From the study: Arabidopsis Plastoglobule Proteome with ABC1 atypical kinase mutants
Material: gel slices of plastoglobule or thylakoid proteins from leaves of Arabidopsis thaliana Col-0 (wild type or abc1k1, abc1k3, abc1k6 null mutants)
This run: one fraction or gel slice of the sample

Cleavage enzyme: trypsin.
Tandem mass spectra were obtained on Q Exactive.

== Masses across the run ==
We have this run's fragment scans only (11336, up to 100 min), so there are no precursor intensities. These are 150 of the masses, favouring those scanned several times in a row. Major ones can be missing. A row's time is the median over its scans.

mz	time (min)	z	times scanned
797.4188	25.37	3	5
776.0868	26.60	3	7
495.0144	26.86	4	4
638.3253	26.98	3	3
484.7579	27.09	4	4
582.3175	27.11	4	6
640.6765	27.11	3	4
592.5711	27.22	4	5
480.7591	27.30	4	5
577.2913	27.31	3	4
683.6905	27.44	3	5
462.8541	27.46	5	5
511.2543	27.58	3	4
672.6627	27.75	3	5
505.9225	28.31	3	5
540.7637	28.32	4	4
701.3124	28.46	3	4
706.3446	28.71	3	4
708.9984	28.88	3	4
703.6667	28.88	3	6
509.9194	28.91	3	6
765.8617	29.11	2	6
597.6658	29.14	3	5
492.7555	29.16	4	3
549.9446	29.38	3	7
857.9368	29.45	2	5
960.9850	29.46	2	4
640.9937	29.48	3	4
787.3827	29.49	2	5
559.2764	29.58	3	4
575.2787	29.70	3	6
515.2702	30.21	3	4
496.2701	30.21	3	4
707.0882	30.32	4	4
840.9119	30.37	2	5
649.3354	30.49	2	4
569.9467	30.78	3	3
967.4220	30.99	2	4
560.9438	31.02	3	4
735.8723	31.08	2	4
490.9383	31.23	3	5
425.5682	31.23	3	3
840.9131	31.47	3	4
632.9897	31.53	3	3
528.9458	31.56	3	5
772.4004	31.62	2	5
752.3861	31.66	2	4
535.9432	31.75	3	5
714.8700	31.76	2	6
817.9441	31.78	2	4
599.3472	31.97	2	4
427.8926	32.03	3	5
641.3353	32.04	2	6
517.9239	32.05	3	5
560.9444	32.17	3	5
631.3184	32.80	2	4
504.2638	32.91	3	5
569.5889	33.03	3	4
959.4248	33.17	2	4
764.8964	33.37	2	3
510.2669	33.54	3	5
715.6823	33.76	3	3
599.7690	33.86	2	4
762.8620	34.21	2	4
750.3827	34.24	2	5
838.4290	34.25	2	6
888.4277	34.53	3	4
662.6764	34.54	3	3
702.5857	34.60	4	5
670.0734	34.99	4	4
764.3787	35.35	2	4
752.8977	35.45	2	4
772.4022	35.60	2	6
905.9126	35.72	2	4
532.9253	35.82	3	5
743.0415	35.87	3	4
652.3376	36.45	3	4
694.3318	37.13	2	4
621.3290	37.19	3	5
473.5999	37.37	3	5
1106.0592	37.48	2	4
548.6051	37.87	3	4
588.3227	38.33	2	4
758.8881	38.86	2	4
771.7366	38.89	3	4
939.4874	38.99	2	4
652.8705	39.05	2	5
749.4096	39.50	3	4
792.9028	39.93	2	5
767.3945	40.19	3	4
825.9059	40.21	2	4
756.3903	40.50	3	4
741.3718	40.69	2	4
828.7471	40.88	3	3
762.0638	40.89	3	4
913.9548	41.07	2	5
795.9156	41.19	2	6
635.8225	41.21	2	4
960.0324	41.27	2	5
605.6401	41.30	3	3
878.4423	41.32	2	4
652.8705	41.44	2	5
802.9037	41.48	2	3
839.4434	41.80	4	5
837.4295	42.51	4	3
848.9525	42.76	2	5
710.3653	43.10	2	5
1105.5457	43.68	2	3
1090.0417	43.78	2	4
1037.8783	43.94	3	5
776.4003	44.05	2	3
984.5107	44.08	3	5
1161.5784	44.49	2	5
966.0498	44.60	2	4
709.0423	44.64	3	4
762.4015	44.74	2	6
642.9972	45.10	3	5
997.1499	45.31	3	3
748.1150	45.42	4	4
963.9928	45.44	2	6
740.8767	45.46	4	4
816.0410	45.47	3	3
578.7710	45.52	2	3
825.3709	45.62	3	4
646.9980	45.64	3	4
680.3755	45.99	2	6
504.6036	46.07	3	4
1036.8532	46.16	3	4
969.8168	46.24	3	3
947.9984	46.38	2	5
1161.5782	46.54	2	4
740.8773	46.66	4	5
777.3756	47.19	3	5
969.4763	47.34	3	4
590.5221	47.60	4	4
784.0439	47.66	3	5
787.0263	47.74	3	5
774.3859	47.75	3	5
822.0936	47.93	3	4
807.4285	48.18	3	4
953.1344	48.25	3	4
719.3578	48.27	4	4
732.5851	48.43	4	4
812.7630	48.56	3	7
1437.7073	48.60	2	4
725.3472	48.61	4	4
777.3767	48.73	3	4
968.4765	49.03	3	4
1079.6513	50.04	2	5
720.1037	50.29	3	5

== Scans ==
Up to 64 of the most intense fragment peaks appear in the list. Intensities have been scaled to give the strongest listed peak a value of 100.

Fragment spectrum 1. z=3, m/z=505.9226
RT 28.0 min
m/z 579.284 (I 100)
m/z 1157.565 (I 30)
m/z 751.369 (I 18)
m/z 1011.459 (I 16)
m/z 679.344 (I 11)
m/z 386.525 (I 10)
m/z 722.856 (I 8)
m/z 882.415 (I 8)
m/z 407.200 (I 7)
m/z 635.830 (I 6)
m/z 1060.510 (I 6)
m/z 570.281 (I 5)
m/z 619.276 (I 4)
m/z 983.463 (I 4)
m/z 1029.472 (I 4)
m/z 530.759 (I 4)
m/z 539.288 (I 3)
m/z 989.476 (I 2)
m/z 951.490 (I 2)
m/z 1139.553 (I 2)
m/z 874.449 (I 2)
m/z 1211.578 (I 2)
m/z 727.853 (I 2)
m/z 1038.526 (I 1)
Fragment ions:
m/z 407.200: y3 +MEK
m/z 619.276: y5 +PD
m/z 874.449: y7 +RV
m/z 989.476: y8 +D
m/z 1060.510: y9 +A
m/z 530.759: y9(2+)
m/z 1157.565: y10 +P
m/z 579.284: y10(2+)
m/z 635.830: y11(2+) +I
m/z 679.344: y12(2+) +S
m/z 722.856: y13(2+) +S
m/z 1139.553: y10-18
m/z 570.281: y10-18(2+)
Best hit: ASSIPADRVPDMEK
Conf.: confident
From: Cytochrome b6-f complex iron-sulfur subunit, chloroplastic (petC, Q9ZR03)

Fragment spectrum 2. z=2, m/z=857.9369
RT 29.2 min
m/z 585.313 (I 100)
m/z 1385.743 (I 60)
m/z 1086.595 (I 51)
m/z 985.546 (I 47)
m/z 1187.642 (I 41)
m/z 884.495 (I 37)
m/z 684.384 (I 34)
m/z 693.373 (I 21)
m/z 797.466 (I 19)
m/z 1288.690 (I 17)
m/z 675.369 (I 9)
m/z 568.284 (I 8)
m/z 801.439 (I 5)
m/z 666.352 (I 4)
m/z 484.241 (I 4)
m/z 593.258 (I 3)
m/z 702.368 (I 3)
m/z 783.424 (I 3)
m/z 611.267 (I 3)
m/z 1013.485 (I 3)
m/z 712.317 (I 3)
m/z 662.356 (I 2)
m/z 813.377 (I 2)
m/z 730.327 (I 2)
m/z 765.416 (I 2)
Fragment ions:
m/z 585.313: y5
m/z 684.384: y6 +V
m/z 797.466: y7 +L
m/z 884.495: y8 +S
m/z 985.546: y9 +T
m/z 1086.595: y10 +T
m/z 1187.642: y11 +T
m/z 1288.690: y12 +T
m/z 1385.743: y13 +P
m/z 693.373: y13(2+)
m/z 730.327: b7
m/z 568.284: y5-17
m/z 611.267: b6-18
m/z 712.317: b7-18
m/z 1013.485: b10-18
Best hit: EAEPTTTTSLVPANQR
Conf.: confident
From: Large ribosomal subunit protein uL13c (RPL13, Q9SYL9)

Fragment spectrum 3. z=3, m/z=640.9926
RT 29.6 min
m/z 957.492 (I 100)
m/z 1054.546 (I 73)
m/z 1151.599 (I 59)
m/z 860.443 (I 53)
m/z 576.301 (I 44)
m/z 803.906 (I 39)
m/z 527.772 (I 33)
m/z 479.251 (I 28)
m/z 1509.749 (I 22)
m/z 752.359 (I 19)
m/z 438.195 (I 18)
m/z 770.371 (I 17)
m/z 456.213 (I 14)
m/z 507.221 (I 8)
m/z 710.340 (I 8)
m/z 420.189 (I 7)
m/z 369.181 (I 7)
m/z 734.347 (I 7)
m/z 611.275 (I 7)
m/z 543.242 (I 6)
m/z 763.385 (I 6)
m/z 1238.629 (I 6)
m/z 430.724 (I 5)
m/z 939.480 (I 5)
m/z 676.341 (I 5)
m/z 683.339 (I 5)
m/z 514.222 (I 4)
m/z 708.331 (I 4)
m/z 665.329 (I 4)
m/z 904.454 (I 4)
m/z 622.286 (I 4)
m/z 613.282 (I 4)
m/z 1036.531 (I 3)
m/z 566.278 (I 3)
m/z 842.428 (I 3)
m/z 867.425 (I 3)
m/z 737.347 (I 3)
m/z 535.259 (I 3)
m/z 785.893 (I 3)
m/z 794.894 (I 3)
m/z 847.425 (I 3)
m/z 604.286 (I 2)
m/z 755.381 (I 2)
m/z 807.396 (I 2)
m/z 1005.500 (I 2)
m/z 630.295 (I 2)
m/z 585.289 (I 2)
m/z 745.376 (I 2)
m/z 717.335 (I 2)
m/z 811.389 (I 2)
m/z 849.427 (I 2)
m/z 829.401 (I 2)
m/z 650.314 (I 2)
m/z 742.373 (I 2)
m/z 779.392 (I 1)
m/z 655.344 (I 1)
Fragment ions:
m/z 763.385: y7
m/z 860.443: y8 +P
m/z 430.724: y8(2+)
m/z 957.492: y9 +P
m/z 479.251: y9(2+)
m/z 1054.546: y10 +P
m/z 527.772: y10(2+)
m/z 1151.599: y11 +P
m/z 576.301: y11(2+)
m/z 1238.629: y12 +S
m/z 1509.749: y15 +PSS
m/z 755.381: y15(2+)
m/z 803.906: y16(2+) +P
m/z 847.425: y17(2+) +S
m/z 683.339: b7
m/z 770.371: b8 +S
m/z 867.425: b9 +P
m/z 745.376: y7-18
m/z 842.428: y8-18
m/z 939.480: y9-18
m/z 1036.531: y10-18
m/z 794.894: y16-18(2+)
m/z 665.329: b7-18
m/z 752.359: b8-18
m/z 655.344: a7
m/z 742.373: a8
m/z 369.181: int(SPPS)
m/z 456.213: int(PPSSS)
m/z 613.282: int(PSAEEV)
Best hit: NISPPSSSPPPPSAEEVTK
Conf.: confident
From: hypothetical protein (AT9943_LOCUS7823, A0A7G2EE86)

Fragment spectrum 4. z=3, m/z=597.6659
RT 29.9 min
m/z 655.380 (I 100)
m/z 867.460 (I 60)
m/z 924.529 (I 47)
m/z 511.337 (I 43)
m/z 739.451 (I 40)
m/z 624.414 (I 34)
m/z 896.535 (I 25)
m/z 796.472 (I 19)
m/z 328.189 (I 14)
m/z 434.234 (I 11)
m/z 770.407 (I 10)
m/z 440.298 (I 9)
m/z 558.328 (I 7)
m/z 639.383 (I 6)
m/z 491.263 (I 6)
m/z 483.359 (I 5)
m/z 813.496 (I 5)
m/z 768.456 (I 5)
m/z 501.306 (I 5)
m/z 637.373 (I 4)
Fragment ions:
m/z 501.306: y5
m/z 558.328: y6 +G
m/z 655.380: y7 +P
m/z 770.407: y8 +D
m/z 867.460: y9 +P
m/z 434.234: y9(2+)
m/z 440.298: b4
m/z 511.337: b5 +A
m/z 739.451: b7 +ID
m/z 796.472: b8 +G
m/z 924.529: b9 +Q
m/z 637.373: y7-18
m/z 896.535: a9
Best hit: RLVAAIDGQPDPGGPTVK
Conf.: confident
From: UPF0603 protein At1g54780, chloroplastic (At1g54780, Q9ZVL6)

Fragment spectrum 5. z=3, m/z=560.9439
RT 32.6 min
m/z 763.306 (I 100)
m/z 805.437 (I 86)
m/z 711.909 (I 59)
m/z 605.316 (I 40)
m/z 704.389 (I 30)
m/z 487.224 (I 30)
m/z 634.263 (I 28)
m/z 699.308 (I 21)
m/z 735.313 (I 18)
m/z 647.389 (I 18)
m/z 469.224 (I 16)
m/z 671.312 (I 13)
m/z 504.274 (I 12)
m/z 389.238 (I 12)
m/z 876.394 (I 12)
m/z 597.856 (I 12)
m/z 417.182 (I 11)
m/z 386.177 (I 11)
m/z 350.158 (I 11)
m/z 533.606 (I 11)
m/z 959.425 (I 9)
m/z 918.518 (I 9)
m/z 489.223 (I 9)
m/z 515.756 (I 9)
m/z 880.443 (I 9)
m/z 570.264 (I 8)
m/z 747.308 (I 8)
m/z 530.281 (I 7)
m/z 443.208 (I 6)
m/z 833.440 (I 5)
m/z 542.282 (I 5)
Fragment ions:
m/z 389.238: y3 +IEK
m/z 504.274: y4 +D
m/z 605.316: y5 +T
m/z 704.389: y6 +V
m/z 805.437: y7 +T
m/z 918.518: y8 +L
m/z 386.177: b3 +RND
m/z 487.224: b4 +T
m/z 634.263: b5 +M(ox)
m/z 763.306: b6 +E
m/z 876.394: b7 +L
m/z 489.223: b8(2+) +T
m/z 469.224: b4-18
m/z 570.264: b5-64
m/z 699.308: b6-64
m/z 959.425: b8-18
m/z 735.313: a6
Best hit: RNDTM(ox)ELTVTDIEK
Conf.: confident
From: ATP synthase subunit delta, chloroplastic (ATPD, Q9SSS9)

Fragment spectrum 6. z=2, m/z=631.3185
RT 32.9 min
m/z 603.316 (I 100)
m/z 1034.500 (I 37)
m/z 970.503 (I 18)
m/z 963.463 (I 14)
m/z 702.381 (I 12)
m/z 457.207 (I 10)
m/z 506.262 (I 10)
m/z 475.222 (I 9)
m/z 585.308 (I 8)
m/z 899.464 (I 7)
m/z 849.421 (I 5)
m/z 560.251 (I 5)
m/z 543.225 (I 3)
Fragment ions:
m/z 506.262: y4
m/z 603.316: y5 +P
m/z 702.381: y6 +V
m/z 849.421: y7 +M(ox)
m/z 963.463: y8 +N
m/z 1034.500: y9 +A
m/z 560.251: b5
m/z 585.308: y5-18
m/z 899.464: y8-64
m/z 970.503: y9-64
m/z 543.225: b5-17
m/z 457.207: int(PPFD)
Best hit: NIANM(ox)VPPFDK
Conf.: confident
From: Beta carbonic anhydrase 1, chloroplastic (BCA1, P27140) (or a close relative)

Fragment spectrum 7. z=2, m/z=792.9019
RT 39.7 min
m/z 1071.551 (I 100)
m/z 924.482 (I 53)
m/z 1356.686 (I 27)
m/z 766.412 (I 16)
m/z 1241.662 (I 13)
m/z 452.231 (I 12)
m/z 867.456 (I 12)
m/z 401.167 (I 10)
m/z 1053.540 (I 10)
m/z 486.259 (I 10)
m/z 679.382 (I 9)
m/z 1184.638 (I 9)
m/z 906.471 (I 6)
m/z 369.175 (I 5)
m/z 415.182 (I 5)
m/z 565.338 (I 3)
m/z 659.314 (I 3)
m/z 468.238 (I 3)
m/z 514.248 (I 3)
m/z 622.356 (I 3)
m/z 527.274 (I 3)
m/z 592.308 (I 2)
Fragment ions:
m/z 565.338: y5
m/z 622.356: y6 +G
m/z 679.382: y7 +G
m/z 766.412: y8 +S
m/z 867.456: y9 +T
m/z 924.482: y10 +G
m/z 1071.551: y11 +F
m/z 1184.638: y12 +I
m/z 1241.662: y13 +G
m/z 1356.686: y14 +D
m/z 401.167: b4
m/z 514.248: b5 +I
m/z 906.471: y10-18
m/z 1053.540: y11-18
m/z 527.274: y11-18(2+)
m/z 486.259: a5
m/z 415.182: int(EDGI)
Best hit: VEDGIFGTSGGIGFTK
Conf.: confident
From: Photosystem II 22 kDa protein, chloroplastic (PSBS, Q9XF91)

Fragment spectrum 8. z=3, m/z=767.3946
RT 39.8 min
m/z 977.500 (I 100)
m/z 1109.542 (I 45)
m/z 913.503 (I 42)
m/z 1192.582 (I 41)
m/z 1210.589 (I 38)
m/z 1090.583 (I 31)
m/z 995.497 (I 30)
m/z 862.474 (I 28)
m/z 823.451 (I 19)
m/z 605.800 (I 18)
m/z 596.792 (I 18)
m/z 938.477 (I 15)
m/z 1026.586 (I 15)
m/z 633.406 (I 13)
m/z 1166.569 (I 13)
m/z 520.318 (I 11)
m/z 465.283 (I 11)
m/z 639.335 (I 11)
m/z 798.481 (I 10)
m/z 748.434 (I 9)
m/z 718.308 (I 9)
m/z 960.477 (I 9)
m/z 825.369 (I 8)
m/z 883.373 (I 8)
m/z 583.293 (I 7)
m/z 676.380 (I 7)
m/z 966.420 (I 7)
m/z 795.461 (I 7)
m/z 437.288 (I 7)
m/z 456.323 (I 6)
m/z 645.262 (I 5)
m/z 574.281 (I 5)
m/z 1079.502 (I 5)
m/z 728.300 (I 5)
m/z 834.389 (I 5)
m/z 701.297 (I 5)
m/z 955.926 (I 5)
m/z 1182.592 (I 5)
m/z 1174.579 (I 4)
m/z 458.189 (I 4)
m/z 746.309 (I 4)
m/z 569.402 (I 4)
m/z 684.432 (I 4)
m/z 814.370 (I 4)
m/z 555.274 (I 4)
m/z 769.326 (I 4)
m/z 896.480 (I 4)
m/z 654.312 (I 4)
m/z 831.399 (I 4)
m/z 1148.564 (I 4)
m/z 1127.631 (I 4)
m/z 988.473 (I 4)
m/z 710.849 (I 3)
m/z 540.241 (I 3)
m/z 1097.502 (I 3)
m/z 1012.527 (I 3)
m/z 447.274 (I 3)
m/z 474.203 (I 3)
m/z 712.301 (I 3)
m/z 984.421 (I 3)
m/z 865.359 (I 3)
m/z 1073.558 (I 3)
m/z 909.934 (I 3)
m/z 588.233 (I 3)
Fragment ions:
m/z 520.318: y4
m/z 633.406: y5 +I
m/z 748.434: y6 +D
m/z 862.474: y7 +N
m/z 977.500: y8 +D
m/z 1090.583: y9 +L
m/z 465.283: b4
m/z 676.380: b6 +PN
m/z 823.451: b7 +F
m/z 938.477: b8 +N(deam)
m/z 995.497: b9 +G
m/z 1109.542: b10 +N
m/z 555.274: b10(2+)
m/z 1210.589: b11 +T
m/z 605.800: b11(2+)
m/z 834.389: b15(2+)
m/z 456.323: y4-64
m/z 569.402: y5-64
m/z 684.432: y6-64
m/z 913.503: y8-64
m/z 960.477: y8-17
m/z 1026.586: y9-64
m/z 1073.558: y9-17
m/z 1127.631: y10-64
m/z 909.934: y16-17(2+)
m/z 447.274: b4-18
m/z 1192.582: b11-18
m/z 596.792: b11-18(2+)
m/z 710.849: b13-18(2+)
m/z 437.288: a4
m/z 1182.592: a11
m/z 458.189: int(LDND)
m/z 474.203: int(PNFN(deam))
m/z 645.262: int(PNFN(deam)GN)
Best hit: IITHPNFN(deam)GNTLDNDIM(ox)LIK
Conf.: confident
From: Trypsin (P00761, Sus scrofa), a common contaminant

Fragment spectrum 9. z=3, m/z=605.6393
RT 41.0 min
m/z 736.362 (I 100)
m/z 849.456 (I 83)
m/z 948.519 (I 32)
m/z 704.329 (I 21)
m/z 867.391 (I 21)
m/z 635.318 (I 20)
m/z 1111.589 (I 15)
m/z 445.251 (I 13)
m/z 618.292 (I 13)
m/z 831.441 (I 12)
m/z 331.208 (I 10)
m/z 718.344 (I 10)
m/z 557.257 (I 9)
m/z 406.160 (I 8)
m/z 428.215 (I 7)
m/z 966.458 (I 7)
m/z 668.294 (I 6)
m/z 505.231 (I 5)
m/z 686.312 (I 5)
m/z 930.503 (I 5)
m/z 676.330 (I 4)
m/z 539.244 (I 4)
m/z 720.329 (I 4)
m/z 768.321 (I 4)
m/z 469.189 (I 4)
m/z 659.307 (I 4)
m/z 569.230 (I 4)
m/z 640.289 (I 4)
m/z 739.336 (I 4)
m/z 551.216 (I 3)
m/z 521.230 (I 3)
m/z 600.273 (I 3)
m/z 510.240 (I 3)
Fragment ions:
m/z 635.318: y5
m/z 736.362: y6 +T
m/z 849.456: y7 +I
m/z 948.519: y8 +V
m/z 1111.589: y9 +Y
m/z 428.215: b4
m/z 557.257: b5 +E
m/z 704.329: b6 +F
m/z 867.391: b7 +Y
m/z 966.458: b8 +V
m/z 618.292: y5-17
m/z 718.344: y6-18
m/z 831.441: y7-18
m/z 930.503: y8-18
m/z 539.244: b5-18
m/z 686.312: b6-18
m/z 676.330: a6
m/z 406.160: int(EEF)
m/z 505.231: int(VEEF)
m/z 569.230: int(EEFY)
Best hit: AQVEEFYVITW(kyn)NSPK
Conf.: probable
From: Photosystem I reaction center subunit II-1, chloroplastic (psaD1, Q9S7H1) (or a close relative)

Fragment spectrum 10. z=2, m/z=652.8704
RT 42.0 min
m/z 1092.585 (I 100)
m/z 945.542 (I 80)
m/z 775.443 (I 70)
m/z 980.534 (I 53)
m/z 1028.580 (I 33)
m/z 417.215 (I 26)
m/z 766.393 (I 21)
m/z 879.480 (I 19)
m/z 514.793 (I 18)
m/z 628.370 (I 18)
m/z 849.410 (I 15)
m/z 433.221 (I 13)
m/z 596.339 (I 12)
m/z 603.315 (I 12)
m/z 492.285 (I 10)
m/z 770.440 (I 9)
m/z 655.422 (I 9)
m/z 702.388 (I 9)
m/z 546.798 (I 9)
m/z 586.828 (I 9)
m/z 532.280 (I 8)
Fragment ions:
m/z 628.370: y6
m/z 775.443: y7 +F
m/z 945.542: y9 +GL
m/z 1092.585: y10 +M(ox)
m/z 546.798: y10(2+)
m/z 596.339: y11(2+) +V
m/z 417.215: b4
m/z 1028.580: y10-64
m/z 514.793: y10-64(2+)
Best hit: IVM(ox)GLFGEVVPK
Conf.: probable
From: Peptidyl-prolyl cis-trans isomerase CYP20-3, chloroplastic (CYP20-3, P34791)

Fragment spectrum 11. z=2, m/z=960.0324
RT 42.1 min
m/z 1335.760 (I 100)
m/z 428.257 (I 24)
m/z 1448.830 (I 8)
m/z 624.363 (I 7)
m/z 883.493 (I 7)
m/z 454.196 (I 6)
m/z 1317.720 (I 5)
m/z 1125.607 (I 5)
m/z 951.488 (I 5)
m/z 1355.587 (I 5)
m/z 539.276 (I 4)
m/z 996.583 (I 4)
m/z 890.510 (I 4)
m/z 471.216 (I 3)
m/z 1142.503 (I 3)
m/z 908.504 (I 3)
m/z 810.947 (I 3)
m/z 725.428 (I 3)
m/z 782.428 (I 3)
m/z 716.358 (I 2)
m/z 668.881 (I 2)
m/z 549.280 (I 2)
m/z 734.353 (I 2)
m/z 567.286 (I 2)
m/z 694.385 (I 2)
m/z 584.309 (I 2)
Fragment ions:
m/z 428.257: y4
m/z 624.363: y6 +PV
m/z 725.428: y7 +T
m/z 782.428: y8 +G
m/z 883.493: y9 +T
m/z 996.583: y10 +L
m/z 1125.607: y11 +E
m/z 1335.760: y13 +PL
m/z 1448.830: y14 +L
m/z 471.216: b5
m/z 584.309: b6 +L
m/z 1317.720: y13-18
m/z 454.196: b5-17
m/z 567.286: b6-17
Best hit: GLANDLPLELTGTPVPPSK
Conf.: confident
From: Allene oxide cyclase 2, chloroplastic (AOC2, Q9LS02)

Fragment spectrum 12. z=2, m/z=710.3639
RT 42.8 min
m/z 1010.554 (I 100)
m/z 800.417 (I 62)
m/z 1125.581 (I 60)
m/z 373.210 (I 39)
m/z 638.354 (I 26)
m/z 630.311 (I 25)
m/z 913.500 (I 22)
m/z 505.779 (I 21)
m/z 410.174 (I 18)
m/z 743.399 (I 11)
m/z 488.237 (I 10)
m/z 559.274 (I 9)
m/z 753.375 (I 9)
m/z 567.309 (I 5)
Fragment ions:
m/z 373.210: y3 +PEK
m/z 488.237: y4 +D
m/z 559.274: y5 +A
m/z 630.311: y6 +A
m/z 743.399: y7 +L
m/z 800.417: y8 +G
m/z 913.500: y9 +L
m/z 1010.554: y10 +P
m/z 505.779: y10(2+)
m/z 1125.581: y11 +D
m/z 410.174: b3 +FFD
Best hit: FFDPLGLAADPEK
Conf.: confident
From: Chlorophyll a-b binding protein CP29.1, chloroplastic (LHCB4.1, Q07473)

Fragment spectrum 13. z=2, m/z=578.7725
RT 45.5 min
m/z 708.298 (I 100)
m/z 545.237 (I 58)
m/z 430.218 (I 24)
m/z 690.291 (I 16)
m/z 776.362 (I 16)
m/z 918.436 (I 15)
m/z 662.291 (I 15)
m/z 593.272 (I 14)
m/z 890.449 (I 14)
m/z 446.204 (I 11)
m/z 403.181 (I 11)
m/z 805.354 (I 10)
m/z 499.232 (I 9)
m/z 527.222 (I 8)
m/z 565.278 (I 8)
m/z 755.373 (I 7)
Fragment ions:
m/z 446.204: b5
m/z 593.272: b6 +F
m/z 708.298: b7 +D
m/z 805.354: b8 +P
m/z 918.436: b9 +L
m/z 690.291: b7-18
m/z 565.278: a6
m/z 545.237: int(PGGAFD)
Best hit: YPGGAFDPLGY
Conf.: probable
From: Chlorophyll a-b binding protein 6, chloroplastic (LHCA1, Q01667)

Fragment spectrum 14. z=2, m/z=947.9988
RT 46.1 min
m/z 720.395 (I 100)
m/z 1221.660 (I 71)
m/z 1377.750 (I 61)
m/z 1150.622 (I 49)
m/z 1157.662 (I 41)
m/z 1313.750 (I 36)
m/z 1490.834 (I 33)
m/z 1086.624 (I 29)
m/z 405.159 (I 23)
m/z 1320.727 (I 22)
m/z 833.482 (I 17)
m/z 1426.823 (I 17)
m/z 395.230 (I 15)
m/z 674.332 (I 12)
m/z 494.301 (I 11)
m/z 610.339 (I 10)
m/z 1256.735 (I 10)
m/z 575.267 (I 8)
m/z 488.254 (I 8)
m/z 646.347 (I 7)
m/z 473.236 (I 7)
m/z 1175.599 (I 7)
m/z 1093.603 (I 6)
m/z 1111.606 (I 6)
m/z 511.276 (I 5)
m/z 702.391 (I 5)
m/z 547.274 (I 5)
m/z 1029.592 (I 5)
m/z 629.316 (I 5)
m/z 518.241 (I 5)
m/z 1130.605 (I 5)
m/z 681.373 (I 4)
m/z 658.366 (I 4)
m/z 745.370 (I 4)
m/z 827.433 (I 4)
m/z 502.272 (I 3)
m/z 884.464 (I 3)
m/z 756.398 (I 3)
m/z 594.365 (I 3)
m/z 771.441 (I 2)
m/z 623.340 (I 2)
Fragment ions:
m/z 395.230: y3 +FTK
m/z 494.301: y4 +V
m/z 623.340: y5 +E
m/z 720.395: y6 +P
m/z 833.482: y7 +L
m/z 1093.603: y9 +M(ox)L
m/z 1150.622: y10 +G
m/z 1221.660: y11 +A
m/z 1320.727: y12 +V
m/z 1377.750: y13 +G
m/z 1490.834: y14 +L
m/z 405.159: b3 +WAM(ox)
m/z 518.241: b4 +L
m/z 575.267: b5 +G
m/z 674.332: b6 +V
m/z 745.370: b7 +A
m/z 1175.599: b11
m/z 702.391: y6-18
m/z 1086.624: y10-64
m/z 1157.662: y11-64
m/z 1256.735: y12-64
m/z 1313.750: y13-64
m/z 610.339: b6-64
m/z 681.373: b7-64
m/z 1111.606: b11-64
m/z 547.274: a5
Best hit: WAM(ox)LGVAGM(ox)LLPEVFTK
Conf.: confident
From: Chlorophyll a-b binding protein 4, chloroplastic (LHCA4, P27521)

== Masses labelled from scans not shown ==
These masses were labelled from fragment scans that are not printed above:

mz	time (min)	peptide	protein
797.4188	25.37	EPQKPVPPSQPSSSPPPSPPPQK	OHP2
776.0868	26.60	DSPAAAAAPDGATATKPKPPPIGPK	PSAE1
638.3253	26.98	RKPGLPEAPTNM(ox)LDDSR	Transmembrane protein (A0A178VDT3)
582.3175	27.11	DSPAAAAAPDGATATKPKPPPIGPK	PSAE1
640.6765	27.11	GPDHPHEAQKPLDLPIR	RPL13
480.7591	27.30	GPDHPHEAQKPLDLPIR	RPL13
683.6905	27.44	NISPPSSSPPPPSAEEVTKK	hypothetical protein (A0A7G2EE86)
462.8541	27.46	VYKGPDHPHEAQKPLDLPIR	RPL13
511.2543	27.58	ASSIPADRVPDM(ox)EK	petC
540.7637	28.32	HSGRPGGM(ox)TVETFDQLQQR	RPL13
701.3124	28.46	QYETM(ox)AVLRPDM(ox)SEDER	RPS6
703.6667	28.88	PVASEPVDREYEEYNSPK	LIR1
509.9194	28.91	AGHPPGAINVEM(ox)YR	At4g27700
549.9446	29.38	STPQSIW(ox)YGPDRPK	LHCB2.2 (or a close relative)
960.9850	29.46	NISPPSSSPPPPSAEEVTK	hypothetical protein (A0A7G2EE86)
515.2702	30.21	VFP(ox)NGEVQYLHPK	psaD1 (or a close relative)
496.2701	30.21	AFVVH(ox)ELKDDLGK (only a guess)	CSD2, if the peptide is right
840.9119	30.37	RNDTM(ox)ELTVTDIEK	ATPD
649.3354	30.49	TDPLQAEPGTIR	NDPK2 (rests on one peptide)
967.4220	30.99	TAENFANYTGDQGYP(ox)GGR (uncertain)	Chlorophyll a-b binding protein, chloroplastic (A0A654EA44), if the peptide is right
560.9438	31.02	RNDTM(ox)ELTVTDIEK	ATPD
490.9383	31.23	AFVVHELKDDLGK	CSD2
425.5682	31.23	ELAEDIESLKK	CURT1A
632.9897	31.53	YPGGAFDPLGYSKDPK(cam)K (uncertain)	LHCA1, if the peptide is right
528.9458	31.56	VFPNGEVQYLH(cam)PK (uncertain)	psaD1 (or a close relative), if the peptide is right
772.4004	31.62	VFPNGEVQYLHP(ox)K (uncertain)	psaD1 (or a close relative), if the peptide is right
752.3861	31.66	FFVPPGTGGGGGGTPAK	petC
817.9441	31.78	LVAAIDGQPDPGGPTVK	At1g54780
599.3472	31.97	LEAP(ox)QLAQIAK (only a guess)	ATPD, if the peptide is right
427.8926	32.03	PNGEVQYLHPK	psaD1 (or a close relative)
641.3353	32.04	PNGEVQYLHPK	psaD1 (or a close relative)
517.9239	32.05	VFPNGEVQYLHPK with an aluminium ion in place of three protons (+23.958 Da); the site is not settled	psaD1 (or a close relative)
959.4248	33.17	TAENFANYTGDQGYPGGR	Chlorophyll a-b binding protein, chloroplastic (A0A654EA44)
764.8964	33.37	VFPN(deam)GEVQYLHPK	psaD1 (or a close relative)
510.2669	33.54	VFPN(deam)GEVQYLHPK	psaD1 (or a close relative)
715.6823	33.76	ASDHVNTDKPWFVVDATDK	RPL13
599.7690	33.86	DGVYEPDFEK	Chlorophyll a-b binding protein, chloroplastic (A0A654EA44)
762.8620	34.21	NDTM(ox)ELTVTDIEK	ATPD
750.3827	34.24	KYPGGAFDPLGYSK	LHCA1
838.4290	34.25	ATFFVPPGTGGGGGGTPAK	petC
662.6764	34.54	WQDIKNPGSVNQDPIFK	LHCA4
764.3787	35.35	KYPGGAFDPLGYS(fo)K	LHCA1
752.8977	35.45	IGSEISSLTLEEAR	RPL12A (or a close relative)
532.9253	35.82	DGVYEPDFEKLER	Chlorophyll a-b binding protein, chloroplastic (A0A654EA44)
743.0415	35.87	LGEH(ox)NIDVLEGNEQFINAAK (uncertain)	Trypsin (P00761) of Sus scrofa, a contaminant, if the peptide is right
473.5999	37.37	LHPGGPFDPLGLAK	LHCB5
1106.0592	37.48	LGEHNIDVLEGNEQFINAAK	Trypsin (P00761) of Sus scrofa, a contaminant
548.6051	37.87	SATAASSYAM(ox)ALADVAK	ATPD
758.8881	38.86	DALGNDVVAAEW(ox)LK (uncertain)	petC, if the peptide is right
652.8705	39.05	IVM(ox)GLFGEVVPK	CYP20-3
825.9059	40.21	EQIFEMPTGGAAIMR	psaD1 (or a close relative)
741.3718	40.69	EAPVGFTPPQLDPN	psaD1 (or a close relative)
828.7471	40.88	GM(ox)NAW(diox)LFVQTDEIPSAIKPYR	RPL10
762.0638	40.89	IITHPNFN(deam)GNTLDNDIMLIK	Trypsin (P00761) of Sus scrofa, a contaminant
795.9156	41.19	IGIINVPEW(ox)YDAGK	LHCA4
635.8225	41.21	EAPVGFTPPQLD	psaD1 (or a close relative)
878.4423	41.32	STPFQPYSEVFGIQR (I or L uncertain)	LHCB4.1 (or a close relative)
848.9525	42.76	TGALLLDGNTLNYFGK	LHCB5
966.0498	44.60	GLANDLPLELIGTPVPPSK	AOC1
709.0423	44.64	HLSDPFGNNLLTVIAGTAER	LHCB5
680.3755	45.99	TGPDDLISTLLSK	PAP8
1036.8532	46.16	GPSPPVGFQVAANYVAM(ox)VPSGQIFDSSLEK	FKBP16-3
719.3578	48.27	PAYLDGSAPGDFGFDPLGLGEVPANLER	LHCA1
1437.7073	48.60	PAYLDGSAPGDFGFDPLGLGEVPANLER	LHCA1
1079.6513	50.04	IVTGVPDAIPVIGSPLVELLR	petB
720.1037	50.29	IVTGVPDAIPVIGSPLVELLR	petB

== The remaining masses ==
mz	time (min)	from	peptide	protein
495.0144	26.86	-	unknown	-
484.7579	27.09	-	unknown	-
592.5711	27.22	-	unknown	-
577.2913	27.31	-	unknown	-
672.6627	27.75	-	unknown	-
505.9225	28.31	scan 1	ASSIPADRVPDMEK	petC
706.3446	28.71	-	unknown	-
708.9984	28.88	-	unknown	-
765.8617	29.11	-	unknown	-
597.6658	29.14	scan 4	RLVAAIDGQPDPGGPTVK	At1g54780
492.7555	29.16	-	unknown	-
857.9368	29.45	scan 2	EAEPTTTTSLVPANQR	RPL13
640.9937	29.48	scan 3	NISPPSSSPPPPSAEEVTK	hypothetical protein (A0A7G2EE86)
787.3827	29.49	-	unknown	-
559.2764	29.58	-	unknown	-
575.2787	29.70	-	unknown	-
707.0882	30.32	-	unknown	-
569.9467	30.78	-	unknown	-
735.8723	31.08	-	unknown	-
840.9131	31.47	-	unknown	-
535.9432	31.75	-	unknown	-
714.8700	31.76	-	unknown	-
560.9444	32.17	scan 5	RNDTM(ox)ELTVTDIEK	ATPD
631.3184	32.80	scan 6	NIANM(ox)VPPFDK	BCA1 (or a close relative)
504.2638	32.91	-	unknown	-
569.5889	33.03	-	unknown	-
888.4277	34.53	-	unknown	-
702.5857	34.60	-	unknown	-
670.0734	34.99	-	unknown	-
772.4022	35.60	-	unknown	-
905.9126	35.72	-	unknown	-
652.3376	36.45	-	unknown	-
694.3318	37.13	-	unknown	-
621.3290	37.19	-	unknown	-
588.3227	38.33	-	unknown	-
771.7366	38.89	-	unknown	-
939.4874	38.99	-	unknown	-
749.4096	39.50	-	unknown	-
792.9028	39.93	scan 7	VEDGIFGTSGGIGFTK	PSBS
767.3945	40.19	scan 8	IITHPNFN(deam)GNTLDNDIM(ox)LIK	Trypsin (P00761) of Sus scrofa, a contaminant
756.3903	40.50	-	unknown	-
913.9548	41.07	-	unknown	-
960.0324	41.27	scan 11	GLANDLPLELTGTPVPPSK	AOC2
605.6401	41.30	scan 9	AQVEEFYVITW(kyn)NSPK	psaD1 (or a close relative)
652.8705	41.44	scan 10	IVM(ox)GLFGEVVPK	CYP20-3
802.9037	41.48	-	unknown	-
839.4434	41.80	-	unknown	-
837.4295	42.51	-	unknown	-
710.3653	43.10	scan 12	FFDPLGLAADPEK	LHCB4.1
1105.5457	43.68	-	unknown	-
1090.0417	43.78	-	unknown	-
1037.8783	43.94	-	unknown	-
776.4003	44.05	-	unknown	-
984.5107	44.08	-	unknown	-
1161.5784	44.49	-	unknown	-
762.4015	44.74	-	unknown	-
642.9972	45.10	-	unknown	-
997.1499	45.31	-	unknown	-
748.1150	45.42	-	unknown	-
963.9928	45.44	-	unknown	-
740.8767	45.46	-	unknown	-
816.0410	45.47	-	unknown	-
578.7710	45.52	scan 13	YPGGAFDPLGY	LHCA1
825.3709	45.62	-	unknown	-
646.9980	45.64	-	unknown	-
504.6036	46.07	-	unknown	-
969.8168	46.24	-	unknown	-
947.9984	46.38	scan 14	WAM(ox)LGVAGM(ox)LLPEVFTK	LHCA4
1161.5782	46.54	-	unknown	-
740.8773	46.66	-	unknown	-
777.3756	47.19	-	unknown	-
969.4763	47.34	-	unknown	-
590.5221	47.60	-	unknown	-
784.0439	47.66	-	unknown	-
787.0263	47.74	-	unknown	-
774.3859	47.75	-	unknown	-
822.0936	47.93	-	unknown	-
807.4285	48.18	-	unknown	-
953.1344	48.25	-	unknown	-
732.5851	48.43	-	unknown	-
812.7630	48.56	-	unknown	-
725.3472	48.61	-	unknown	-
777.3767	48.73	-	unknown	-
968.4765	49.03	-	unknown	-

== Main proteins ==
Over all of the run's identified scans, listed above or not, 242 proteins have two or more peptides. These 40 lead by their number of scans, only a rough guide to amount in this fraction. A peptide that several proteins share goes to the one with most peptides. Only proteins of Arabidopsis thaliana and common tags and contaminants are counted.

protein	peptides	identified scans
Trypsin (P00761, Sus scrofa), a common contaminant	25	300
Photosystem I reaction center subunit II-1, chloroplastic (psaD1, Q9S7H1) (or a close relative)	29	285
Chlorophyll a-b binding protein 4, chloroplastic (LHCA4, P27521)	42	218
ATP synthase subunit delta, chloroplastic (ATPD, Q9SSS9)	31	161
Cytochrome b6-f complex iron-sulfur subunit, chloroplastic (petC, Q9ZR03)	26	151
Chlorophyll a-b binding protein 6, chloroplastic (LHCA1, Q01667)	28	135
Large ribosomal subunit protein uL13c (RPL13, Q9SYL9)	12	62
Cytochrome b6 (petB, P56773)	10	54
Chlorophyll a-b binding protein CP26, chloroplastic (LHCB5, Q9XF89)	13	47
Peptidyl-prolyl cis-trans isomerase CYP20-3, chloroplastic (CYP20-3, P34791)	15	44
Photosystem II 22 kDa protein, chloroplastic (PSBS, Q9XF91)	13	36
Chlorophyll a-b binding protein, chloroplastic (AN1_LOCUS1714, A0A654EA44)	9	32
Rhodanese-like domain-containing protein 14, chloroplastic (At4g27700, Q94A65)	10	31
Chlorophyll a-b binding protein 2.2, chloroplastic (LHCB2.2, Q9S7J7)	10	25
Superoxide dismutase [Cu-Zn] 2, chloroplastic (CSD2, O78310)	8	24
Photosystem I reaction center subunit IV A, chloroplastic (PSAE1, Q9S831)	6	24
Oxygen-evolving enhancer protein 1-1, chloroplastic (PSBO1, P23321)	13	23
hypothetical protein (AT9943_LOCUS7823, A0A7G2EE86)	7	23
Probable plastid-lipid-associated protein 4, chloroplastic (PAP4, Q9LU85)	10	22
Chlorophyll a-b binding protein CP29.1, chloroplastic (LHCB4.1, Q07473)	8	22
Photosystem I chlorophyll a/b-binding protein 3-1, chloroplastic (LHCA3, Q9SY97)	6	22
Beta carbonic anhydrase 1, chloroplastic (BCA1, P27140)	11	21
Photosynthetic NDH subunit of lumenal location 5, chloroplastic (PNSL5, Q9ASS6)	10	21
Rubredoxin family protein (AN1_LOCUS22495, A0A5S9Y595)	11	20
Large ribosomal subunit protein uL10c (RPL10, Q9FY50)	8	20
ATP synthase subunit d, mitochondrial (At3g52300, Q9FT52)	11	18
Thylakoid lumenal 19 kDa protein, chloroplastic (At3g63540, P82658)	11	18
Cytochrome f (petA, P56771)	10	18
Chlorophyll a-b binding protein 2, chloroplastic (LHCB1.1, P0CJ48) (or a close relative)	10	16
Photosystem I chlorophyll a/b-binding protein 2, chloroplastic (LHCA2, Q9SYW8)	10	16
NAD(P)H-quinone oxidoreductase subunit U, chloroplastic (ndhU, Q84VQ4)	8	16
Thylakoid lumenal protein TL20.3, chloroplastic (TL20.3, Q8H1Q1)	8	16
Photosystem II D2 protein (psbD, P56761)	7	16
Large ribosomal subunit protein uL6c (RPL6, O23049)	7	16
2-Cys peroxiredoxin BAS1, chloroplastic (BAS1, Q96291)	8	15
Photosystem II protein D1 (psbA, P83755)	5	15
APE1 (AXX17_At5g36010, A0A384KYJ2)	10	14
ATP synthase subunit beta, chloroplastic (atpB, P19366)	9	14
Oxygen-evolving enhancer protein 2-1, chloroplastic (PSBP1, Q42029)	5	14
ATP synthase subunit b, chloroplastic (atpF, P56759)	8	13